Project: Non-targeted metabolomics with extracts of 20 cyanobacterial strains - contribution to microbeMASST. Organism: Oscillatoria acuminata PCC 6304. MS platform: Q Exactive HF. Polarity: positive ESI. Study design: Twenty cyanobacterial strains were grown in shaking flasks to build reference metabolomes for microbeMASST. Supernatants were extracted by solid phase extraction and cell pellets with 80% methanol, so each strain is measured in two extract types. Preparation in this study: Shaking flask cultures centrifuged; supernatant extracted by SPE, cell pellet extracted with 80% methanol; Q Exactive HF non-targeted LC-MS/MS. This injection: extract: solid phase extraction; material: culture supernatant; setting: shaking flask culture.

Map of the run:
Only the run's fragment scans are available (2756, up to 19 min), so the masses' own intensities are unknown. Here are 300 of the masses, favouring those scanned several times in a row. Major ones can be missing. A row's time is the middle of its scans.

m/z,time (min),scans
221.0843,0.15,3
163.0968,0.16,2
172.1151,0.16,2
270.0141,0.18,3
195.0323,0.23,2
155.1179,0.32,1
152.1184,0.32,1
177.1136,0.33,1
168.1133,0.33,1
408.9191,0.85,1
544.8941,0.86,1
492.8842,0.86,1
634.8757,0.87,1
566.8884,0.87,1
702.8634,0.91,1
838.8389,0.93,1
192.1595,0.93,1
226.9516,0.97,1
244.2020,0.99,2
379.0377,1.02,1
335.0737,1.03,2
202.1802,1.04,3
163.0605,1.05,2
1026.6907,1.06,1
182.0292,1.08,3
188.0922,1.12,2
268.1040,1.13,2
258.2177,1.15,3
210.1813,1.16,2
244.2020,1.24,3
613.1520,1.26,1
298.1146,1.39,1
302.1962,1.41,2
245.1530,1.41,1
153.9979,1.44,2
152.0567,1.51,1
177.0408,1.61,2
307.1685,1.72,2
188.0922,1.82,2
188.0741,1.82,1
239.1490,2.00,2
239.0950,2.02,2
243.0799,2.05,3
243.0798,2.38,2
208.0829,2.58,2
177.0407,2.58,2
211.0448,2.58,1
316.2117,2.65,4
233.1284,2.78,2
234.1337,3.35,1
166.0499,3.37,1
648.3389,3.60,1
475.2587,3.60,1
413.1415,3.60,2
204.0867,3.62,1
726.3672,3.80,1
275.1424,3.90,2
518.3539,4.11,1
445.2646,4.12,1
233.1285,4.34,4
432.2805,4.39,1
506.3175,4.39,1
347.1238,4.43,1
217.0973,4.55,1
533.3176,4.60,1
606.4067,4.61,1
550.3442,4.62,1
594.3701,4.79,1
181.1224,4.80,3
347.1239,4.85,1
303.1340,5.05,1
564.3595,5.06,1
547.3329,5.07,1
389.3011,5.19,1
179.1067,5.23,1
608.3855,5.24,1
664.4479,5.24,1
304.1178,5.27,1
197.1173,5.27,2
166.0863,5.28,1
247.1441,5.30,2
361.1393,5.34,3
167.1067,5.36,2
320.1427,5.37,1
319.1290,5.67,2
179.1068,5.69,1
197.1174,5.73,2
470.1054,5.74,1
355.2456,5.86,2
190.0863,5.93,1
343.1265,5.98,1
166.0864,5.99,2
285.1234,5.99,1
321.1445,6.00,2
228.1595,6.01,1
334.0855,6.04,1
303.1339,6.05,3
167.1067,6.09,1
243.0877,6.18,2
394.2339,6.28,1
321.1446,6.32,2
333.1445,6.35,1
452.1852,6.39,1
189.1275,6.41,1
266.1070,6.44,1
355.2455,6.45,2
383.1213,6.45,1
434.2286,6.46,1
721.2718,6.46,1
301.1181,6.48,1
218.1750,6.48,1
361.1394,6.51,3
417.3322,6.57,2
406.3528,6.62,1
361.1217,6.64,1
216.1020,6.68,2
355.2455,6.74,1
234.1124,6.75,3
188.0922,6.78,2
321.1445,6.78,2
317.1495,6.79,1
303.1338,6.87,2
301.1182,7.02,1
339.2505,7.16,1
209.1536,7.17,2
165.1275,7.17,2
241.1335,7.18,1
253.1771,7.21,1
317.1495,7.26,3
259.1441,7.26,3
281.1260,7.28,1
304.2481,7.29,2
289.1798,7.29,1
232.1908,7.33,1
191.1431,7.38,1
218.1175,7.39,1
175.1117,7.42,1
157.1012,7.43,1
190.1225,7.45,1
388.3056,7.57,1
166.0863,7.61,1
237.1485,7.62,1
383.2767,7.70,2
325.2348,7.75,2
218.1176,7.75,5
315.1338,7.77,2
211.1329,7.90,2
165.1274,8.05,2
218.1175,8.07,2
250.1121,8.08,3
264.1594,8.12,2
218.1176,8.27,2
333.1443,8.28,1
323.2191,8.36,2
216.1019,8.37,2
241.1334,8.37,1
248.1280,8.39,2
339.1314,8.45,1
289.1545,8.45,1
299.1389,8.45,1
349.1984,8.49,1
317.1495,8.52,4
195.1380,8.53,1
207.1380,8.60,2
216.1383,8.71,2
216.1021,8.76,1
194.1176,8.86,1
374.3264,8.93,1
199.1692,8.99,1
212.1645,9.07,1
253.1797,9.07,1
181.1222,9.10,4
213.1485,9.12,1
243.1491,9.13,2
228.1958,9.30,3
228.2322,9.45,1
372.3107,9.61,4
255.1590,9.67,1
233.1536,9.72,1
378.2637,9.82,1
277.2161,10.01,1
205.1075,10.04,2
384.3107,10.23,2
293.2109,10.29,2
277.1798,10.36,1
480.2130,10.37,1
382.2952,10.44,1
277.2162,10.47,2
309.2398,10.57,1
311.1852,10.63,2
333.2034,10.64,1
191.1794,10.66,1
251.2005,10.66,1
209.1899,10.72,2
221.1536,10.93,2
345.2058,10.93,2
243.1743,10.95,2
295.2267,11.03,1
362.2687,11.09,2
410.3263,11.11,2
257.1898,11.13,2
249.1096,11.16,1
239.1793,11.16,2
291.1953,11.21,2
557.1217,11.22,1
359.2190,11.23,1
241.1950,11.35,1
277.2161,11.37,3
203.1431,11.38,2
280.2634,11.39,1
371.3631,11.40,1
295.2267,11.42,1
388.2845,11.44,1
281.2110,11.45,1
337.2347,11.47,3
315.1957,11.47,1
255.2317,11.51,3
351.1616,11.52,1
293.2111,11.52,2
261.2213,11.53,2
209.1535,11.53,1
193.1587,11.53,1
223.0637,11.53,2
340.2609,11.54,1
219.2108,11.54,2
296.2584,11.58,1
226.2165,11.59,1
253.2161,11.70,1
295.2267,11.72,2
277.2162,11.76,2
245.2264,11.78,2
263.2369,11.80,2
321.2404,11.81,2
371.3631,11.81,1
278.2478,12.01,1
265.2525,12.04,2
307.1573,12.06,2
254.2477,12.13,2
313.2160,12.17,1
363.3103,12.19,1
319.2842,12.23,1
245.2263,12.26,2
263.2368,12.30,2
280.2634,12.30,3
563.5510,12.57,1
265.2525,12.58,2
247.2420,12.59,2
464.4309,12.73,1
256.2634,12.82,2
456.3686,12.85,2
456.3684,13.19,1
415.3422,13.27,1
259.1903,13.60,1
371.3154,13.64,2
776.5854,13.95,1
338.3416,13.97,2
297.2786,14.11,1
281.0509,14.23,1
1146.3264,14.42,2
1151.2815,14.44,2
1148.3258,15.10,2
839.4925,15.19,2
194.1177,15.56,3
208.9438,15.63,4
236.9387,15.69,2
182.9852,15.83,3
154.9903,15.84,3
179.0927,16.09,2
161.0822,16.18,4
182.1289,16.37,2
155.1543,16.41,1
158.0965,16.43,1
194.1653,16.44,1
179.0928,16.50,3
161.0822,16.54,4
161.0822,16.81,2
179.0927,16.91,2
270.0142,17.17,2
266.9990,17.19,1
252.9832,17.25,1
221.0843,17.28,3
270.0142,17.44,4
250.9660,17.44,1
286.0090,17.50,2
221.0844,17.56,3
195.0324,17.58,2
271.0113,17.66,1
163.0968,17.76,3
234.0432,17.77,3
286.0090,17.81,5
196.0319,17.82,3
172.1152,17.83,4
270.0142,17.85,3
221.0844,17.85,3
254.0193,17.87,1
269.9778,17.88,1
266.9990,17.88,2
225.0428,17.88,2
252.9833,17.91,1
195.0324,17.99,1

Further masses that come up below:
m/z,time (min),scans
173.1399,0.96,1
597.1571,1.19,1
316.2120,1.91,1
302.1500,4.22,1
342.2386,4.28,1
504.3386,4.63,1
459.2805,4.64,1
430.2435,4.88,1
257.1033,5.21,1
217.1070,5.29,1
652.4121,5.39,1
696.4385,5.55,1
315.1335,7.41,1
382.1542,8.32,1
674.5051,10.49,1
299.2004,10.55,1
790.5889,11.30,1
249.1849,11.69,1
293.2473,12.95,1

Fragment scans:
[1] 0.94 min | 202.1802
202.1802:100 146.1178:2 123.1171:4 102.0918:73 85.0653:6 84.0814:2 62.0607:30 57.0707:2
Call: C11H23NO2, seen as [M+H]+. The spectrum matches 4-Hydroxy-1-(2-hydroxyethyl)-2,2,6,6-tetramethylpiperidine, CC1(C)CC(O)CC(C)(C)N1CCO (MSI level 2).
Peaks: 62.0607: C2H8NO+ loss of C9H16O; 84.0814: C5H10N+ tetrahydropyridinium (piperidine type); 85.0653: C5H9O+ loss of C6H15NO; 102.0918: C5H12NO+ loss of C6H12O; 123.1171: C9H15+; 146.1178: C7H16NO2+ loss of C4H8; 202.1802: C11H24NO2+ (precursor)

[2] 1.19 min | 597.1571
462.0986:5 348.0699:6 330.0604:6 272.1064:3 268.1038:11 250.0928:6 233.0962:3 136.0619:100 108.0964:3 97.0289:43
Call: Tentatively Nc1ncnc2c1ncn2C1OC(COP(=O)(O)OC2C(CO)OC(n3cnc4c(N)ncnc43)C2O)C(O)C1O or a related isomer (C20H25N10O10P, [M+H]+). (p = 0.52).
Peaks: 97.0289: C5H5O2+; 136.0619: C5H6N5+; 348.0699: C12H10N7O6+
Chance of each structure for C20H25N10O10P [M+H]+: Nc1ncnc2c1ncn2C1OC(COP(=O)(O)OC2C(CO)OC(n3cnc4c(N)ncnc43)C2O)C(O)C1O, p=0.32; Nc1ncnc2c1ncn2C1OC(COP(=O)(O)OC2C(O)C(CO)OC2n2cnc3c(N)ncnc32)C(O)C1O, p=0.10; Nc1ncnc2c1ncn2C1OC(COP(=O)(O)OCC2OC(n3cnc4c(N)ncnc43)C(O)C2O)C(O)C1O, p=0.04; COC1OC(n2cnc3c(N)ncnc32)C(O)C1OP(=O)(O)OCC1OC(n2cnc3c(N)ncnc32)C(O)C1O, p=0.04; not listed, p=0.50

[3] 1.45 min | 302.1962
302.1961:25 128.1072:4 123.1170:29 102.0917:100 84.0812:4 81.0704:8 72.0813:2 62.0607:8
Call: [M+H]+ of C15H27NO5; best candidate, uncertain: CC1(C)CC(OC(=O)CCC(=O)O)CC(C)(C)N1CCO. (p = 0.65).
Peaks: 62.0607: C2H8NO+; 81.0704: C6H9+; 84.0812: C5H10N+; 102.0917: C5H12NO+; 123.1170: C9H15+ loss of C6H13NO5; 302.1961: C15H28NO5+ (precursor)
Chance of each structure for C15H27NO5 [M+H]+: CC1(C)CC(OC(=O)CCC(=O)O)CC(C)(C)N1CCO, p=0.65; CC1(C)CC(O)CC(C)(C)N1CCOC(=O)CCC(=O)O, p=0.05; CCON1C(C)(C)CC(OC(=O)CCC(=O)O)CC1(C)C, p=0.04; CC(O)N1C(C)(C)CC(OC(=O)CCC(=O)O)CC1(C)C, p=0.03; not listed, p=0.23

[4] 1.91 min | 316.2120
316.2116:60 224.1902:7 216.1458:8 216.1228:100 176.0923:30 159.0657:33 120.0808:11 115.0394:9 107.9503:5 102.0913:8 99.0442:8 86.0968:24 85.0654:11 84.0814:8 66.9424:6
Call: [M+H]+ of C16H29NO5; best candidate, uncertain: COC(=O)CCC(=O)OCCN1C(C)(C)CC(O)CC1(C)C. (p = 0.63).
Peaks: 84.0814: C5H10N+; 85.0654: C5H9O+; 86.0968: C5H12N+; 99.0442: C5H7O2+; 102.0913: C5H12NO+; 115.0394: C5H7O3+; 120.0808: C8H10N+; 159.0657: C7H11O4+ loss of C9H19NO; 176.0923: C7H14NO4+ loss of C9H16O; 216.1228: C10H18NO4+ loss of C6H12O; 316.2116: C16H30NO5+ (precursor)
Chance of each structure for C16H29NO5 [M+H]+: COC(=O)CCC(=O)OCCN1C(C)(C)CC(O)CC1(C)C, p=0.63; C=C(CC(=O)OC)OOCCN1C(C)(C)CC(O)CC1(C)C, p=0.06; COC(=O)CCC(=O)OCCN1C(C)(C)CCC(O)C1(C)C, p=0.03; not listed, p=0.28

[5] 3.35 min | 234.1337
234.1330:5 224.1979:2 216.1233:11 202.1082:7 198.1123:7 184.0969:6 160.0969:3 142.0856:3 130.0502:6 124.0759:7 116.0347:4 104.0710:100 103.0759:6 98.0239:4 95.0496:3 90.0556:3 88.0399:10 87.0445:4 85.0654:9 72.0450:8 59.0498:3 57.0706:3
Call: [M+H]+ of C10H19NO5; best candidate, uncertain: Methyl pantothenate, COC(=O)CCNC(=O)C(O)C(C)(C)CO. (p = 0.64). Class: Carboxylic acids and derivatives.
Peaks: 72.0450: C3H6NO+ loss of C7H14O4; 85.0654: C5H9O+ loss of C5H11NO4; 87.0445: C4H7O2+ loss of C6H13NO3; 88.0399: C3H6NO2+ loss of C7H14O3; 98.0239: C4H4NO2+; 103.0759: C5H11O2+ loss of C5H9NO3; 104.0710: C4H10NO2+ loss of C6H10O3; 124.0759: C7H10NO+; 130.0502: C5H8NO3+ loss of C5H12O2; 184.0969: C9H14NO3+; 198.1123: C10H16NO3+ loss of 2 H2O; 202.1082: C9H16NO4+ loss of CH4O; 216.1233: C10H18NO4+ loss of H2O; 234.1330: C10H20NO5+ (precursor)
Chance of each structure for C10H19NO5 [M+H]+: Methyl pantothenate, COC(=O)CCNC(=O)C(O)C(C)(C)CO, p=0.64; not listed, p=0.36

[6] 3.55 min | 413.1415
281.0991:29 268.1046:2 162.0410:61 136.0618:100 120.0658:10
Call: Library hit: N6-Threonylcarbamoyladenosine; C15H20N6O8; [M+H]+; CC(O)C(NC(=O)Nc1ncnc2c1ncn2C1OC(CO)C(O)C1O)C(=O)O. Isomers are not excluded.
Peaks: 120.0658: C4H10NO3+; 136.0618: C5H6N5+ protonated adenine; 281.0991: C9H17N2O8+ loss of C6H4N4

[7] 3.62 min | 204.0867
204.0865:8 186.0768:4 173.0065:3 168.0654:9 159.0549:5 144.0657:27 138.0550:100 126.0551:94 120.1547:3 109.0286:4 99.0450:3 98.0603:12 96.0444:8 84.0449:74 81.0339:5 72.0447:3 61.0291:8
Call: N-acetylglucosamine, C8H15NO6, [M+H-H2O]+, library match (level 2). SMILES CC(O)=NC1C(O)OC(CO)C(O)C1O.
Peaks: 61.0291: C2H5O2+ loss of C6H9NO3; 81.0339: C5H5O+ loss of C3H9NO4; 84.0449: C4H6NO+ loss of C4H8O4; 96.0444: C5H6NO+ loss of C3H8O4; 98.0603: C5H8NO+ loss of C3H6O4; 99.0450: C5H7O2+ loss of C3H7NO3; 109.0286: C6H5O2+; 126.0551: C6H8NO2+ loss of C2H6O3; 138.0550: C7H8NO2+; 144.0657: C6H10NO3+ loss of C2H4O2; 168.0654: C8H10NO3+ loss of 2 H2O; 186.0768: C8H12NO4+ loss of H2O; 204.0865: C8H14NO5+ (precursor)

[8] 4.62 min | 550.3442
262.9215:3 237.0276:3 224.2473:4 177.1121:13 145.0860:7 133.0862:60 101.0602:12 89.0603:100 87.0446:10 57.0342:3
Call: Tentatively OCCOCCOCCOCC(COCCOCCO)(COCCOCCO)COCCOCCO or a related isomer (C23H48O13, [M+NH4]+). (p = 0.51).
Peaks: 87.0446: C4H7O2+; 89.0603: C4H9O2+; 101.0602: C5H9O2+; 133.0862: C6H13O3+; 145.0860: C7H13O3+; 177.1121: C8H17O4+

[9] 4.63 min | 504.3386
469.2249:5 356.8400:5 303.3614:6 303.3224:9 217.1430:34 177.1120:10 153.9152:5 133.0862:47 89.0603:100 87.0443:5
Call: [M+NH4]+ of C22H46O11; best candidate, uncertain: CCOCCOCCOCCOCCOCCOCCOCCOCCOCCOCCO. (p = 0.60). Class: Organooxygen compounds.
Peaks: 87.0443: C4H7O2+; 89.0603: C4H9O2+; 133.0862: C6H13O3+; 177.1120: C8H17O4+
Chance of each structure for C22H46O11 [M+NH4]+: CCOCCOCCOCCOCCOCCOCCOCCOCCOCCOCCO, p=0.60; OCCOCCOCCOCCOCCCCOCCOCCOCCOCCOCCO, p=0.03; not listed, p=0.37

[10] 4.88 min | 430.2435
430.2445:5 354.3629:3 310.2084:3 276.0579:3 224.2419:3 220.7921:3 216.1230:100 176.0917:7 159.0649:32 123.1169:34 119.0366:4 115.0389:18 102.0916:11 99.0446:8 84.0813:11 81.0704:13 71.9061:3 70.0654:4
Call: Likely COC(=O)CCC(=O)OCCN1C(C)(C)CC(OC(=O)CCC(=O)OC)CC1(C)C (C21H35NO8, [M+H]+). (p = 0.77).
Peaks: 81.0704: C6H9+; 84.0813: C5H10N+ tetrahydropyridinium (piperidine type); 99.0446: C5H7O2+; 102.0916: C5H12NO+; 115.0389: C5H7O3+; 123.1169: C9H15+; 159.0649: C7H11O4+; 176.0917: C7H14NO4+; 216.1230: C10H18NO4+; 430.2445: C21H36NO8+ (precursor)
Chance of each structure for C21H35NO8 [M+H]+: COC(=O)CCC(=O)OCCN1C(C)(C)CC(OC(=O)CCC(=O)OC)CC1(C)C, p=0.77; not listed, p=0.23

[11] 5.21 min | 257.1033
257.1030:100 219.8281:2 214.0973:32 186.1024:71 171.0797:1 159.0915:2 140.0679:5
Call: Likely Lumiflavin, Cc1cc2nc3c(O)nc(=O)nc-3n(C)c2cc1C (C13H12N4O2, [M+H]+). (p = 0.82).
Peaks: 186.1024: C11H12N3+ loss of C2HNO2; 214.0973: C12H12N3O+ loss of HNCO; 257.1030: C13H13N4O2+ (precursor)
Chance of each structure for C13H12N4O2 [M+H]+: Lumiflavin, Cc1cc2nc3c(O)nc(=O)nc-3n(C)c2cc1C, p=0.82; not listed, p=0.18

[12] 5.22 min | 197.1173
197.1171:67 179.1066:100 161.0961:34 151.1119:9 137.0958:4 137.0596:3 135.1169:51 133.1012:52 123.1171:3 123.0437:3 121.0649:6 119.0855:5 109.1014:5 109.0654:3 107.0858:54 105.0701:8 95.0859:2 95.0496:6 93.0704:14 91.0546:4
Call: Putatively Loliolide (C11H16O3, [M+H]+): CC1(C)CC(O)CC2(C)OC(=O)C=C12 No standard was run, so an isomer is possible.
Peaks: 91.0546: C7H7+ loss of C4H10O3; 93.0704: C7H9+ loss of C4H8O3; 95.0496: C6H7O+ loss of C5H10O2; 95.0859: C7H11+ loss of C4H6O3; 105.0701: C8H9+ loss of C3H8O3; 107.0858: C8H11+ loss of C3H6O3; 109.0654: C7H9O+ loss of C4H8O2; 109.1014: C8H13+ loss of C3H4O3; 119.0855: C9H11+ loss of C2H6O3; 121.0649: C8H9O+ loss of C3H8O2; 123.0437: C7H7O2+ loss of C4H10O; 123.1171: C9H15+ loss of C2H2O3; 133.1012: C10H13+ loss of CH2O2 + H2O; 135.1169: C10H15+ loss of CH2O3; 137.0596: C8H9O2+ loss of C3H8O; 137.0958: C9H13O+ loss of C2H4O2; 151.1119: C10H15O+ loss of CH2O2; 161.0961: C11H13O+ loss of 2 H2O; 179.1066: C11H15O2+ loss of H2O; 197.1171: C11H17O3+ (precursor)

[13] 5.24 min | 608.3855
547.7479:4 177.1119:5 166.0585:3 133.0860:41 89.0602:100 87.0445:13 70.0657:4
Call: Best structure, with high confidence: HO-PEG13-OH, OCCOCCOCCOCCOCCOCCOCCOCCOCCOCCOCCOCCOCCO (C26H54O14, [M+NH4]+). (p = 0.97).
Peaks: 87.0445: C4H7O2+; 89.0602: C4H9O2+; 133.0860: C6H13O3+; 177.1119: C8H17O4+
Chance of each structure for C26H54O14 [M+NH4]+: HO-PEG13-OH, OCCOCCOCCOCCOCCOCCOCCOCCOCCOCCOCCOCCOCCO, p=0.97; not listed, p=0.03

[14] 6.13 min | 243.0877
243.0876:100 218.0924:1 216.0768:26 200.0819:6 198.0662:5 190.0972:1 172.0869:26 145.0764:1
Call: C12H10N4O2, seen as [M+H]+. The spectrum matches lumichrome, Cc1cc2nc3nc(O)nc(O)c3nc2cc1C (MSI level 2).
Peaks: 172.0869: C10H10N3+ loss of C2HNO2; 198.0662: C11H8N3O+ loss of CH3NO; 200.0819: C11H10N3O+ loss of HNCO; 216.0768: C11H10N3O2+ loss of HCN; 243.0876: C12H11N4O2+ (precursor)

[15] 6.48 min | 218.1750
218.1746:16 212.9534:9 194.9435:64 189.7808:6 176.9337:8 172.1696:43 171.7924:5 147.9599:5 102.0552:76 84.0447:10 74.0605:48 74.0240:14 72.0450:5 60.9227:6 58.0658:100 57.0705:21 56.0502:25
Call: [M+H]+ of C11H23NO3; best candidate, uncertain: 2-amino-4-heptoxybutanoic acid, CCCCCCCOCCC(N)C(=O)O. (p = 0.61).
Peaks: 56.0502: C3H6N+ loss of C8H18O3; 57.0705: C4H9+ loss of C7H15NO3; 58.0658: C3H8N+ loss of C8H16O3; 72.0450: C3H6NO+ loss of C8H18O2; 74.0240: C2H4NO2+ loss of C9H20O; 74.0605: C3H8NO+ loss of C8H16O2; 84.0447: C4H6NO+; 102.0552: C4H8NO2+ loss of C7H16O; 172.1696: C10H22NO+ loss of CH2O2; 218.1746: C11H24NO3+ (precursor)
Chance of each structure for C11H23NO3 [M+H]+: 2-amino-4-heptoxybutanoic acid, CCCCCCCOCCC(N)C(=O)O, p=0.61; not listed, p=0.39

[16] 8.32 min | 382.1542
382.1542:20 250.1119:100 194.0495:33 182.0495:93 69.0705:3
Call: Likely CSc1nc(NCC=C(C)C)c2ncn(C3OC(CO)C(O)C3O)c2n1 (C16H23N5O4S, [M+H]+). (p = 0.78).
Chance of each structure for C16H23N5O4S [M+H]+: CSc1nc(NCC=C(C)C)c2ncn(C3OC(CO)C(O)C3O)c2n1, p=0.78; not listed, p=0.22

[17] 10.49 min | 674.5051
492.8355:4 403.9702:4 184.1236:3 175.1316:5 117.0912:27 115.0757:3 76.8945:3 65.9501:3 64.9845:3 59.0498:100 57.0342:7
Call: Best structure, with high confidence: PPG (11), CC(O)COC(C)COC(C)COC(C)COC(C)COC(C)COC(C)COC(C)COC(C)COC(C)COC(C)CO (C33H68O12, [M+NH4]+). (p = 0.93).
Peaks: 57.0342: C3H5O+; 59.0498: C3H7O+; 117.0912: C6H13O2+
Chance of each structure for C33H68O12 [M+NH4]+: PPG (11), CC(O)COC(C)COC(C)COC(C)COC(C)COC(C)COC(C)COC(C)COC(C)COC(C)COC(C)CO, p=0.93; not listed, p=0.07

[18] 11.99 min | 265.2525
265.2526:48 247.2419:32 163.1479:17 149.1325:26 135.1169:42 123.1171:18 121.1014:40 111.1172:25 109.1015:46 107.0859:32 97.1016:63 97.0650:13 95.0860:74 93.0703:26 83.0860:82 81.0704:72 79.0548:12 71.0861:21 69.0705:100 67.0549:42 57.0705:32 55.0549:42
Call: [M+H-H2O]+ of FA 18:1, C18H34O2; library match, given at the level the spectrum supports.
Peaks: 55.0549: C4H7+; 57.0705: C4H9+; 67.0549: C5H7+ loss of C13H26O; 69.0705: C5H9+ loss of C13H24O; 71.0861: C5H11+ loss of C13H22O; 79.0548: C6H7+ loss of C12H26O; 81.0704: C6H9+ loss of C12H24O; 83.0860: C6H11+ loss of C12H22O; 93.0703: C7H9+ loss of C11H24O; 95.0860: C7H11+ loss of C11H22O; 97.0650: C6H9O+ loss of C12H24; 97.1016: C7H13+ loss of C11H20O; 107.0859: C8H11+ loss of C10H22O; 109.1015: C8H13+ loss of C10H20O; 111.1172: C8H15+ loss of C10H18O; 121.1014: C9H13+ loss of C9H20O; 123.1171: C9H15+ loss of C9H18O; 135.1169: C10H15+ loss of C8H18O; 149.1325: C11H17+ loss of C7H16O; 163.1479: C12H19+ loss of C6H14O; 247.2419: C18H31+ loss of H2O; 265.2526: C18H33O+ (precursor)

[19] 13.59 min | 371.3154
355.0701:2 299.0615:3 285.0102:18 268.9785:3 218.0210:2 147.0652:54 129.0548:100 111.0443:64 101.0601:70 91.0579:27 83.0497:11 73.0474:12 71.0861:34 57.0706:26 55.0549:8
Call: C22H42O4, seen as [M+H]+. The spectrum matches Di(2-ethylhexyl) adipate, CCCCC(CC)COC(=O)CCCCC(=O)OCC(CC)CCCC (MSI level 2).
Peaks: 55.0549: C4H7+; 57.0706: C4H9+; 71.0861: C5H11+; 83.0497: C5H7O+; 101.0601: C5H9O2+; 111.0443: C6H7O2+; 129.0548: C6H9O3+; 147.0652: C6H11O4+

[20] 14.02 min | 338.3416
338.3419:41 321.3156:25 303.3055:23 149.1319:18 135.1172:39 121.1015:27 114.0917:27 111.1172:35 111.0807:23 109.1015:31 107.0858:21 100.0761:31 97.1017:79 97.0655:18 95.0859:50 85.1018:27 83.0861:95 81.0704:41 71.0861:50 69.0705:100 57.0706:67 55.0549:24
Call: FA 22:1 amide, C22H43NO, [M+H]+ (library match).
Peaks: 55.0549: C4H7+; 57.0706: C4H9+; 69.0705: C5H9+; 71.0861: C5H11+; 81.0704: C6H9+; 83.0861: C6H11+; 85.1018: C6H13+; 95.0859: C7H11+; 97.0655: C6H9O+; 97.1017: C7H13+; 100.0761: C5H10NO+; 107.0858: C8H11+; 109.1015: C8H13+; 111.0807: C7H11O+; 111.1172: C8H15+; 114.0917: C6H12NO+; 121.1015: C9H13+; 135.1172: C10H15+; 303.3055: C22H39+ loss of H2O + NH3; 321.3156: C22H41O+ loss of NH3; 338.3419: C22H44NO+ (precursor)

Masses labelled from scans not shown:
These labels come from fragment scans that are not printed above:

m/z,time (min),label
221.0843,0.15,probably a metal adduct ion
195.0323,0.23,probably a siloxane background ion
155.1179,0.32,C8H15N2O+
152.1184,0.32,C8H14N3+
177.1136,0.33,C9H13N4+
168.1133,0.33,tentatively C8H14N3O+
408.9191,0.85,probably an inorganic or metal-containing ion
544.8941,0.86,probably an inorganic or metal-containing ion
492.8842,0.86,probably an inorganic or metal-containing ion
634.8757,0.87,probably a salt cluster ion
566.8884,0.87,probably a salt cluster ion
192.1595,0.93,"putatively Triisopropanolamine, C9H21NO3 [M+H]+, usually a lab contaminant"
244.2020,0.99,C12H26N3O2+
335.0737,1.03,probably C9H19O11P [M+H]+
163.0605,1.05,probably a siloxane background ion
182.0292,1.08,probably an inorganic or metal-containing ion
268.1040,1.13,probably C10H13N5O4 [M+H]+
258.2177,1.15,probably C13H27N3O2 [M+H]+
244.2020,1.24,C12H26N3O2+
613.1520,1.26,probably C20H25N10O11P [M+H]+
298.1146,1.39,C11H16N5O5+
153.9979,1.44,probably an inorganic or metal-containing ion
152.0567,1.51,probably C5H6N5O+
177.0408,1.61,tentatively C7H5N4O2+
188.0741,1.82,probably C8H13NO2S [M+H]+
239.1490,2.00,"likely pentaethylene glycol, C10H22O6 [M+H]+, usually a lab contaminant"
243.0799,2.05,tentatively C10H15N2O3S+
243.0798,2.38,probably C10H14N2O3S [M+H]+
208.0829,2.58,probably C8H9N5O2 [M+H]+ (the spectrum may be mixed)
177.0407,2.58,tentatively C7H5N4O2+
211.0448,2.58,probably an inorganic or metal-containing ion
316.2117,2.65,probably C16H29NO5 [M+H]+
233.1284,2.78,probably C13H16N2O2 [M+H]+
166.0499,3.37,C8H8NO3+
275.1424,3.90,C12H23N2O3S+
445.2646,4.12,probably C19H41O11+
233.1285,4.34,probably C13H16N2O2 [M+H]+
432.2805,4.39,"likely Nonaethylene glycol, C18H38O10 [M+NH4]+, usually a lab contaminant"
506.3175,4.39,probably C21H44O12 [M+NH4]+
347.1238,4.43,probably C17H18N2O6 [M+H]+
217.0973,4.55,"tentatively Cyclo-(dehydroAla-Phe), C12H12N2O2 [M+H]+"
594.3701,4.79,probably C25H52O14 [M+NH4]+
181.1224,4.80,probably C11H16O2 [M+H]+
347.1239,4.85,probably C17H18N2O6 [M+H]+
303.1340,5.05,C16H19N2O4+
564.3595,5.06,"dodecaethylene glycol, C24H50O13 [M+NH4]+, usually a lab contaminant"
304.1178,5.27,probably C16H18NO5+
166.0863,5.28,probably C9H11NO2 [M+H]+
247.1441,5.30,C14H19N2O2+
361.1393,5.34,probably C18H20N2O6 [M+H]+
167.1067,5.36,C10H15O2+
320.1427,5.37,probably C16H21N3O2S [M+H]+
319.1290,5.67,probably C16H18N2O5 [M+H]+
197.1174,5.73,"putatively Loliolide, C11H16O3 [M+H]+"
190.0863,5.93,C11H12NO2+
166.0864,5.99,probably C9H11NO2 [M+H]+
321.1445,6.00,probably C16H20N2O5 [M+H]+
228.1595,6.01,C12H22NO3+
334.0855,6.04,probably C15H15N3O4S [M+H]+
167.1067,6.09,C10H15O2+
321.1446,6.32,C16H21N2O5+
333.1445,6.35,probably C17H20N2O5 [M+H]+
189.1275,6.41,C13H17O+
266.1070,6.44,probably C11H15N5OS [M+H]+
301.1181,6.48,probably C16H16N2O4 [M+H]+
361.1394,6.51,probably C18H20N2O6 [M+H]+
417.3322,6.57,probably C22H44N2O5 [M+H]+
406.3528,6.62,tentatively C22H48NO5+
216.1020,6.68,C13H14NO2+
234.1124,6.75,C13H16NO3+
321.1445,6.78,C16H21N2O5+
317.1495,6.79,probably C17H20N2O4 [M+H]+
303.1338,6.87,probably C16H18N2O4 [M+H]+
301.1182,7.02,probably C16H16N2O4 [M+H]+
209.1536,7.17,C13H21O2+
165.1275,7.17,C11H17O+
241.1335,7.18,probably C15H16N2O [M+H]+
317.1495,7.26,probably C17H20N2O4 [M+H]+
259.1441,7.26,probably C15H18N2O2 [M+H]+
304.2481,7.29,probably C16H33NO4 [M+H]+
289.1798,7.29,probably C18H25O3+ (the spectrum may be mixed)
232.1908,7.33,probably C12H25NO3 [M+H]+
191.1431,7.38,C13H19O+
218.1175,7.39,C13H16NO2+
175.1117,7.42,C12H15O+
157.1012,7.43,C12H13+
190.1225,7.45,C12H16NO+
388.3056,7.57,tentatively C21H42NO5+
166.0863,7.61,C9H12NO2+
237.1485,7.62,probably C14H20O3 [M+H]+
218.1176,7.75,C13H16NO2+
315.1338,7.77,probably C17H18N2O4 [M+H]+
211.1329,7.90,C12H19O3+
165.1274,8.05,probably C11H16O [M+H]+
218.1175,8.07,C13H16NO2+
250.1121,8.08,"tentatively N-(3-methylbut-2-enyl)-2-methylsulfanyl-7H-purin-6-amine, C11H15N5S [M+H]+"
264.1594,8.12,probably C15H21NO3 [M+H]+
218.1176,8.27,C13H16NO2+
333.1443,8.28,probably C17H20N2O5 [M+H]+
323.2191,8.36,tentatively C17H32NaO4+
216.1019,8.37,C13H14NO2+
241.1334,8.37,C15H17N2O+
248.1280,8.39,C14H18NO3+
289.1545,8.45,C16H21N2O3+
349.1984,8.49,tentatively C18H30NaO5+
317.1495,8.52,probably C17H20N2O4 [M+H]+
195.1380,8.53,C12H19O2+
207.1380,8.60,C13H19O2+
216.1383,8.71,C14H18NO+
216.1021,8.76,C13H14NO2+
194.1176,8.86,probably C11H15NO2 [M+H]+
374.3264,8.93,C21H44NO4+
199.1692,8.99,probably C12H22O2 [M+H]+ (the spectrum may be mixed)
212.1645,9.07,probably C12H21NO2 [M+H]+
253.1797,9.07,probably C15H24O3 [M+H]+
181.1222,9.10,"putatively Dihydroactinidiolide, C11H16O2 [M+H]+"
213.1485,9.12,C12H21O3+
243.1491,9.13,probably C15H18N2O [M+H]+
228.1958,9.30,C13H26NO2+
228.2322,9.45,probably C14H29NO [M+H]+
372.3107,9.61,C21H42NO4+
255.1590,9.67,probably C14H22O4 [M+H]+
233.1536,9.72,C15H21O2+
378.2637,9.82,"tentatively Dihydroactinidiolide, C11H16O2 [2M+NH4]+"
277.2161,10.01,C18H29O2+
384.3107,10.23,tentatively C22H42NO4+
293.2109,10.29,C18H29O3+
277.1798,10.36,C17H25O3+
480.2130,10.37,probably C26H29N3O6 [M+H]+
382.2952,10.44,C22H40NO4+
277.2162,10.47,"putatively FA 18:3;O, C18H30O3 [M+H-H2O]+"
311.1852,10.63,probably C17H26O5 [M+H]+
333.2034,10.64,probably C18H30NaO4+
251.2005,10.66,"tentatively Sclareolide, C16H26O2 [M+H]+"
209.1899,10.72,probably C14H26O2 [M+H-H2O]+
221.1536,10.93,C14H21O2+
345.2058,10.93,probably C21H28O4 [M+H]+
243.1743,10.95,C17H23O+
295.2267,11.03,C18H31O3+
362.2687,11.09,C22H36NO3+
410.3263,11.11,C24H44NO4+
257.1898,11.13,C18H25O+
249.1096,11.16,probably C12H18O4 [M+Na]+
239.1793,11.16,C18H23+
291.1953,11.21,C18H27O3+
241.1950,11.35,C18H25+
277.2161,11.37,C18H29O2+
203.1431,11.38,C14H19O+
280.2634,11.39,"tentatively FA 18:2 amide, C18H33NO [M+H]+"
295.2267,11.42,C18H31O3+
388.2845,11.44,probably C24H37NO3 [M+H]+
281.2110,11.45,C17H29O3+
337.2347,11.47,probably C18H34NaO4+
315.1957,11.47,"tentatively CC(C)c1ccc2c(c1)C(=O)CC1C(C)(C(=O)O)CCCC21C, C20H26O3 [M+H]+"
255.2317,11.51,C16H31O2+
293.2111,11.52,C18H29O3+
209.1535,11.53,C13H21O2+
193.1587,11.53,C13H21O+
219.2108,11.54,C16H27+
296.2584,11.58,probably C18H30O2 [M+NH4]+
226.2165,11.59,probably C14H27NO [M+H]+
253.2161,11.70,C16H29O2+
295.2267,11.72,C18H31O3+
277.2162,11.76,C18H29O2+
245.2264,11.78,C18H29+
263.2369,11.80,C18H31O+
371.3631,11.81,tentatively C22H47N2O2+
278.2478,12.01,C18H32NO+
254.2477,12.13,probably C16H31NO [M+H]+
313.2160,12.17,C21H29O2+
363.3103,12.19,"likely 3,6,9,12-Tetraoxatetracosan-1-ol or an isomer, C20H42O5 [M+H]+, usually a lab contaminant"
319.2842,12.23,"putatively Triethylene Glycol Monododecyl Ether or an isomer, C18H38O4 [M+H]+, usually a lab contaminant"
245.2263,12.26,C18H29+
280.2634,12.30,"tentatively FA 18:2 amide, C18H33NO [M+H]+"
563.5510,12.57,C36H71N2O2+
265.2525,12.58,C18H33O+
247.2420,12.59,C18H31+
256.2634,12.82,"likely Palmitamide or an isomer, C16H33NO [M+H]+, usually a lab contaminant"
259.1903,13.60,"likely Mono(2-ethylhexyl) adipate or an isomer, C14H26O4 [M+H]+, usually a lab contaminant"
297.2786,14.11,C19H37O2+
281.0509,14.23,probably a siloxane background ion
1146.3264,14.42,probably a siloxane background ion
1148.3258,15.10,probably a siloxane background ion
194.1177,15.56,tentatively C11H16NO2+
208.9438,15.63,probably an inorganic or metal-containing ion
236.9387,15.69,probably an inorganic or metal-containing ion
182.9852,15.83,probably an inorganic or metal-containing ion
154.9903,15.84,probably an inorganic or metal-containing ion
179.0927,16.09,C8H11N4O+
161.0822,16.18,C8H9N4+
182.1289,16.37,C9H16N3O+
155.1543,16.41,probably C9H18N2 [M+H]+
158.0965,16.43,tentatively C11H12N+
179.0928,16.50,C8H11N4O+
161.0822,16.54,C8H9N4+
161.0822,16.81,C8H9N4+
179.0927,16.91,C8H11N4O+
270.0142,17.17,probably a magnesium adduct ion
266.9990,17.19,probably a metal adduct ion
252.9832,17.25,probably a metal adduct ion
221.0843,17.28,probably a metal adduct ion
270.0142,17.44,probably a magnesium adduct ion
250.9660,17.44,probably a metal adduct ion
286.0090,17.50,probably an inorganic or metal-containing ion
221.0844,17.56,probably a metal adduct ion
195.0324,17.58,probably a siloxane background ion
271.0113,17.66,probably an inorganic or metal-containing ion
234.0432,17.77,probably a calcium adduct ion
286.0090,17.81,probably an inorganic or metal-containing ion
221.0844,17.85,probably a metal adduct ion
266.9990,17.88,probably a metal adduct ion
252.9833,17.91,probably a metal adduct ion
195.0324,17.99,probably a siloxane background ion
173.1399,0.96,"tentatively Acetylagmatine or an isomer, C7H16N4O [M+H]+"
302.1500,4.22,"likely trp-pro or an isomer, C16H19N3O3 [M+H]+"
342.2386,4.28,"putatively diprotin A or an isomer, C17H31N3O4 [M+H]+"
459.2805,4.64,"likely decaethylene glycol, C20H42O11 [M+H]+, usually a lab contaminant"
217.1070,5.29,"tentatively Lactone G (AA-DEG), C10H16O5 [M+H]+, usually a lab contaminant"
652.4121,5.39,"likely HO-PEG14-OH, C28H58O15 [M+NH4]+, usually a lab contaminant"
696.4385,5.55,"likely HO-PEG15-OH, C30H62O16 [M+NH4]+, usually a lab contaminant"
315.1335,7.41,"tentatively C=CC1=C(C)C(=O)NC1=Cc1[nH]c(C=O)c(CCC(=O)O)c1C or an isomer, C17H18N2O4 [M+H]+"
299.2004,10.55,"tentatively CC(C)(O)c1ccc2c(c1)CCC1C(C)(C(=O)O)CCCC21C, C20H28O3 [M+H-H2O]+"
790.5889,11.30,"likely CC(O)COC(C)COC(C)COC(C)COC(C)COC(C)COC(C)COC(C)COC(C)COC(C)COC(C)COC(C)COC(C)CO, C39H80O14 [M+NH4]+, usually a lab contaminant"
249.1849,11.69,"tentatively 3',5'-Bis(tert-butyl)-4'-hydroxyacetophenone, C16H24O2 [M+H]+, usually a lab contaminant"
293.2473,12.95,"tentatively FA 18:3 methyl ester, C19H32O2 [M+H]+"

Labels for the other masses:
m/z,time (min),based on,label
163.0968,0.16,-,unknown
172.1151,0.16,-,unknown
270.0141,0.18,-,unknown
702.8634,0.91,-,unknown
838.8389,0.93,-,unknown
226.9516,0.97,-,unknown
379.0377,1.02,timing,probably [M+2Na-H]+ of the molecule that gives 335.0737 (C9H19O11P)
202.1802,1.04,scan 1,"putatively 4-Hydroxy-1-(2-hydroxyethyl)-2,2,6,6-tetramethylpiperidine, C11H23NO2 [M+H]+, usually a lab contaminant"
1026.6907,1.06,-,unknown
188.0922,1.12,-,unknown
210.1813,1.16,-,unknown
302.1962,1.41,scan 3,"tentatively CC1(C)CC(OC(=O)CCC(=O)O)CC(C)(C)N1CCO, C15H27NO5 [M+H]+, usually a lab contaminant"
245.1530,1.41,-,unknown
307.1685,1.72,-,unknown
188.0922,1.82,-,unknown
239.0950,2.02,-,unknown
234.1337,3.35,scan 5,"tentatively Methyl pantothenate, C10H19NO5 [M+H]+"
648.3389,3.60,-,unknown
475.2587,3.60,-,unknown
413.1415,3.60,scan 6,"putatively N6-Threonylcarbamoyladenosine, C15H20N6O8 [M+H]+"
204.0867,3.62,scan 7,"putatively N-acetylglucosamine, C8H15NO6 [M+H-H2O]+"
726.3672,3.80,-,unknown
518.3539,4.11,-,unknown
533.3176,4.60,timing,"probably [M+H]+ of the molecule that gives 550.3442 (tentatively OCCOCCOCCOCC(COCCOCCO)(COCCOCCO)COCCOCCO or an isomer), usually a lab contaminant"
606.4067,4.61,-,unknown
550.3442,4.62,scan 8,"tentatively OCCOCCOCCOCC(COCCOCCO)(COCCOCCO)COCCOCCO or an isomer, C23H48O13 [M+NH4]+, usually a lab contaminant"
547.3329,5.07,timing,"probably [M+H]+ of the molecule that gives 564.3595 (dodecaethylene glycol), usually a lab contaminant"
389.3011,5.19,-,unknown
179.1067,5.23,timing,probably [M+H-H2O]+ of the molecule that gives 197.1173 (putatively Loliolide)
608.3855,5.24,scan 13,"HO-PEG13-OH, C26H54O14 [M+NH4]+, usually a lab contaminant"
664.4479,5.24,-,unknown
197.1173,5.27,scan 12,"putatively Loliolide, C11H16O3 [M+H]+"
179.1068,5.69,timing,probably [M+H-H2O]+ of the molecule that gives 197.1174 (putatively Loliolide)
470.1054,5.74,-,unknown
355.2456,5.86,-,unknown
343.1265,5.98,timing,probably [M+Na]+ of the molecule that gives 321.1445 (C16H20N2O5)
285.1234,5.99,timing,probably [M+H-2H2O]+ of the molecule that gives 321.1445 (C16H20N2O5)
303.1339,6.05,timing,probably [M+H-H2O]+ of the molecule that gives 321.1445 (C16H20N2O5)
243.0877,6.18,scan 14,"putatively lumichrome, C12H10N4O2 [M+H]+"
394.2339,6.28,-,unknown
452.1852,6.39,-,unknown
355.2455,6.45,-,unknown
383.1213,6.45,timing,probably [M+Na]+ of the molecule that gives 361.1394 (C18H20N2O6)
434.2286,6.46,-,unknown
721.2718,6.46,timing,probably [2M+H]+ of the molecule that gives 361.1394 (C18H20N2O6)
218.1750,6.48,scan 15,"tentatively 2-amino-4-heptoxybutanoic acid, C11H23NO3 [M+H]+"
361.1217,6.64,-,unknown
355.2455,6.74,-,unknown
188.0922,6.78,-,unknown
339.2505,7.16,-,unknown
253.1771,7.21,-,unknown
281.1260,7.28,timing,probably [M+Na]+ of the molecule that gives 259.1441 (C15H18N2O2)
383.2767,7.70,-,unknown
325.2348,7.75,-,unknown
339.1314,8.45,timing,probably [M+Na]+ of the molecule that gives 317.1495 (C17H20N2O4)
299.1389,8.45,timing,probably [M+H-H2O]+ of the molecule that gives 317.1495 (C17H20N2O4)
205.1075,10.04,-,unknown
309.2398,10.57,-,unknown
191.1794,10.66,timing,probably [M+H-2H2O]+ of the molecule that gives 209.1899 (C14H26O2)
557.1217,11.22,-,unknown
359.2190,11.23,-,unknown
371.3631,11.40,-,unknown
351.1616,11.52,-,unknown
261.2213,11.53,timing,probably [M+H-H2O]+ of the molecule that gives 296.2584 (C18H30O2)
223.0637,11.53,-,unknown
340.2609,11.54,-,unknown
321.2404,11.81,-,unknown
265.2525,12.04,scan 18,"putatively FA 18:1, C18H34O2 [M+H-H2O]+"
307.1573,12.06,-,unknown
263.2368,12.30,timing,probably [M+H-NH3]+ of the molecule that gives 280.2634 (tentatively FA 18:2 amide)
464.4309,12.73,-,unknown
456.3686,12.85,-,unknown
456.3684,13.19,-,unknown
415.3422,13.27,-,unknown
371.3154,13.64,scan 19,"putatively Di(2-ethylhexyl) adipate, C22H42O4 [M+H]+, usually a lab contaminant"
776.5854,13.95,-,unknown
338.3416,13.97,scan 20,"putatively FA 22:1 amide, C22H43NO [M+H]+, usually a lab contaminant"
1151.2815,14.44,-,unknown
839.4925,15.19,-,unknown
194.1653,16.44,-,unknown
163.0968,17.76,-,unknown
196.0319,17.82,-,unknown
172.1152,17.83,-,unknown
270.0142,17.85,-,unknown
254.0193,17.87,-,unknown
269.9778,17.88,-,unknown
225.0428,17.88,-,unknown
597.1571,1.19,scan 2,"tentatively Nc1ncnc2c1ncn2C1OC(COP(=O)(O)OC2C(CO)OC(n3cnc4c(N)ncnc43)C2O)C(O)C1O or an isomer, C20H25N10O10P [M+H]+"
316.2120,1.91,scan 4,"tentatively COC(=O)CCC(=O)OCCN1C(C)(C)CC(O)CC1(C)C, C16H29NO5 [M+H]+, usually a lab contaminant"
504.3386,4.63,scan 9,"tentatively CCOCCOCCOCCOCCOCCOCCOCCOCCOCCOCCO, C22H46O11 [M+NH4]+, usually a lab contaminant"
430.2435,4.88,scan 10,"likely COC(=O)CCC(=O)OCCN1C(C)(C)CC(OC(=O)CCC(=O)OC)CC1(C)C, C21H35NO8 [M+H]+, usually a lab contaminant"
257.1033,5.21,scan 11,"likely Lumiflavin, C13H12N4O2 [M+H]+"
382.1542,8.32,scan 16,"likely CSc1nc(NCC=C(C)C)c2ncn(C3OC(CO)C(O)C3O)c2n1, C16H23N5O4S [M+H]+"
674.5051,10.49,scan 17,"PPG (11), C33H68O12 [M+NH4]+, usually a lab contaminant"

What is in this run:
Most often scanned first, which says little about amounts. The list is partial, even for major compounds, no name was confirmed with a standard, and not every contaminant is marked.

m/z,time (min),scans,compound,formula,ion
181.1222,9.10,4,putatively Dihydroactinidiolide,C11H16O2,[M+H]+
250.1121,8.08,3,tentatively N-(3-methylbut-2-enyl)-2-methylsulfanyl-7H-purin-6-amine,C11H15N5S,[M+H]+
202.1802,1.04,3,"putatively 4-Hydroxy-1-(2-hydroxyethyl)-2,2,6,6-tetramethylpiperidine, usually a lab contaminant",C11H23NO2,[M+H]+
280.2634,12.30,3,tentatively FA 18:2 amide,C18H33NO,[M+H]+
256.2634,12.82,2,"likely Palmitamide or an isomer, usually a lab contaminant",C16H33NO,[M+H]+
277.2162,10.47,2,putatively FA 18:3;O,C18H30O3,[M+H-H2O]+
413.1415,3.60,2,putatively N6-Threonylcarbamoyladenosine,C15H20N6O8,[M+H]+
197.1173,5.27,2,putatively Loliolide,C11H16O3,[M+H]+
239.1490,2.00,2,"likely pentaethylene glycol, usually a lab contaminant",C10H22O6,[M+H]+
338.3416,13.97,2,"putatively FA 22:1 amide, usually a lab contaminant",C22H43NO,[M+H]+
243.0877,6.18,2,putatively lumichrome,C12H10N4O2,[M+H]+
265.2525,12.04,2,putatively FA 18:1,C18H34O2,[M+H-H2O]+
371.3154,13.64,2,"putatively Di(2-ethylhexyl) adipate, usually a lab contaminant",C22H42O4,[M+H]+
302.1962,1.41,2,"tentatively CC1(C)CC(OC(=O)CCC(=O)O)CC(C)(C)N1CCO, usually a lab contaminant",C15H27NO5,[M+H]+
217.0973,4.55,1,tentatively Cyclo-(dehydroAla-Phe),C12H12N2O2,[M+H]+
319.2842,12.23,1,"putatively Triethylene Glycol Monododecyl Ether or an isomer, usually a lab contaminant",C18H38O4,[M+H]+
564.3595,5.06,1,"dodecaethylene glycol, usually a lab contaminant",C24H50O13,[M+NH4]+
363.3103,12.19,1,"likely 3,6,9,12-Tetraoxatetracosan-1-ol or an isomer, usually a lab contaminant",C20H42O5,[M+H]+
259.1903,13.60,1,"likely Mono(2-ethylhexyl) adipate or an isomer, usually a lab contaminant",C14H26O4,[M+H]+
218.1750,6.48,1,tentatively 2-amino-4-heptoxybutanoic acid,C11H23NO3,[M+H]+
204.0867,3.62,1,putatively N-acetylglucosamine,C8H15NO6,[M+H-H2O]+
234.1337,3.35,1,tentatively Methyl pantothenate,C10H19NO5,[M+H]+
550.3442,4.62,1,"tentatively OCCOCCOCCOCC(COCCOCCO)(COCCOCCO)COCCOCCO or an isomer, usually a lab contaminant",C23H48O13,[M+NH4]+
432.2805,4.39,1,"likely Nonaethylene glycol, usually a lab contaminant",C18H38O10,[M+NH4]+
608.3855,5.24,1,"HO-PEG13-OH, usually a lab contaminant",C26H54O14,[M+NH4]+
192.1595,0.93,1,"putatively Triisopropanolamine, usually a lab contaminant",C9H21NO3,[M+H]+
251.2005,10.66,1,tentatively Sclareolide,C16H26O2,[M+H]+
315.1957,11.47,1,tentatively CC(C)c1ccc2c(c1)C(=O)CC1C(C)(C(=O)O)CCCC21C,C20H26O3,[M+H]+
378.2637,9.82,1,tentatively Dihydroactinidiolide,C11H16O2,[2M+NH4]+
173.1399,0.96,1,tentatively Acetylagmatine or an isomer,C7H16N4O,[M+H]+
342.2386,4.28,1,putatively diprotin A or an isomer,C17H31N3O4,[M+H]+
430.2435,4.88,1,"likely COC(=O)CCC(=O)OCCN1C(C)(C)CC(OC(=O)CCC(=O)OC)CC1(C)C, usually a lab contaminant",C21H35NO8,[M+H]+
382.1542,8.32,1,likely CSc1nc(NCC=C(C)C)c2ncn(C3OC(CO)C(O)C3O)c2n1,C16H23N5O4S,[M+H]+
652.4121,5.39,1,"likely HO-PEG14-OH, usually a lab contaminant",C28H58O15,[M+NH4]+
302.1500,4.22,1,likely trp-pro or an isomer,C16H19N3O3,[M+H]+
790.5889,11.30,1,"likely CC(O)COC(C)COC(C)COC(C)COC(C)COC(C)COC(C)COC(C)COC(C)COC(C)COC(C)COC(C)COC(C)CO, usually a lab contaminant",C39H80O14,[M+NH4]+
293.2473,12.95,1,tentatively FA 18:3 methyl ester,C19H32O2,[M+H]+
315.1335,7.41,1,tentatively C=CC1=C(C)C(=O)NC1=Cc1[nH]c(C=O)c(CCC(=O)O)c1C or an isomer,C17H18N2O4,[M+H]+
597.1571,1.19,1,tentatively Nc1ncnc2c1ncn2C1OC(COP(=O)(O)OC2C(CO)OC(n3cnc4c(N)ncnc43)C2O)C(O)C1O or an isomer,C20H25N10O10P,[M+H]+
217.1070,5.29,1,"tentatively Lactone G (AA-DEG), usually a lab contaminant",C10H16O5,[M+H]+
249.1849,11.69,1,"tentatively 3',5'-Bis(tert-butyl)-4'-hydroxyacetophenone, usually a lab contaminant",C16H24O2,[M+H]+
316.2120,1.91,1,"tentatively COC(=O)CCC(=O)OCCN1C(C)(C)CC(O)CC1(C)C, usually a lab contaminant",C16H29NO5,[M+H]+
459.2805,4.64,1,"likely decaethylene glycol, usually a lab contaminant",C20H42O11,[M+H]+
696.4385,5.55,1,"likely HO-PEG15-OH, usually a lab contaminant",C30H62O16,[M+NH4]+
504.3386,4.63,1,"tentatively CCOCCOCCOCCOCCOCCOCCOCCOCCOCCOCCO, usually a lab contaminant",C22H46O11,[M+NH4]+
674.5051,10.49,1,"PPG (11), usually a lab contaminant",C33H68O12,[M+NH4]+
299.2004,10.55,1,tentatively CC(C)(O)c1ccc2c(c1)CCC1C(C)(C(=O)O)CCCC21C,C20H28O3,[M+H-H2O]+
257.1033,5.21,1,likely Lumiflavin,C13H12N4O2,[M+H]+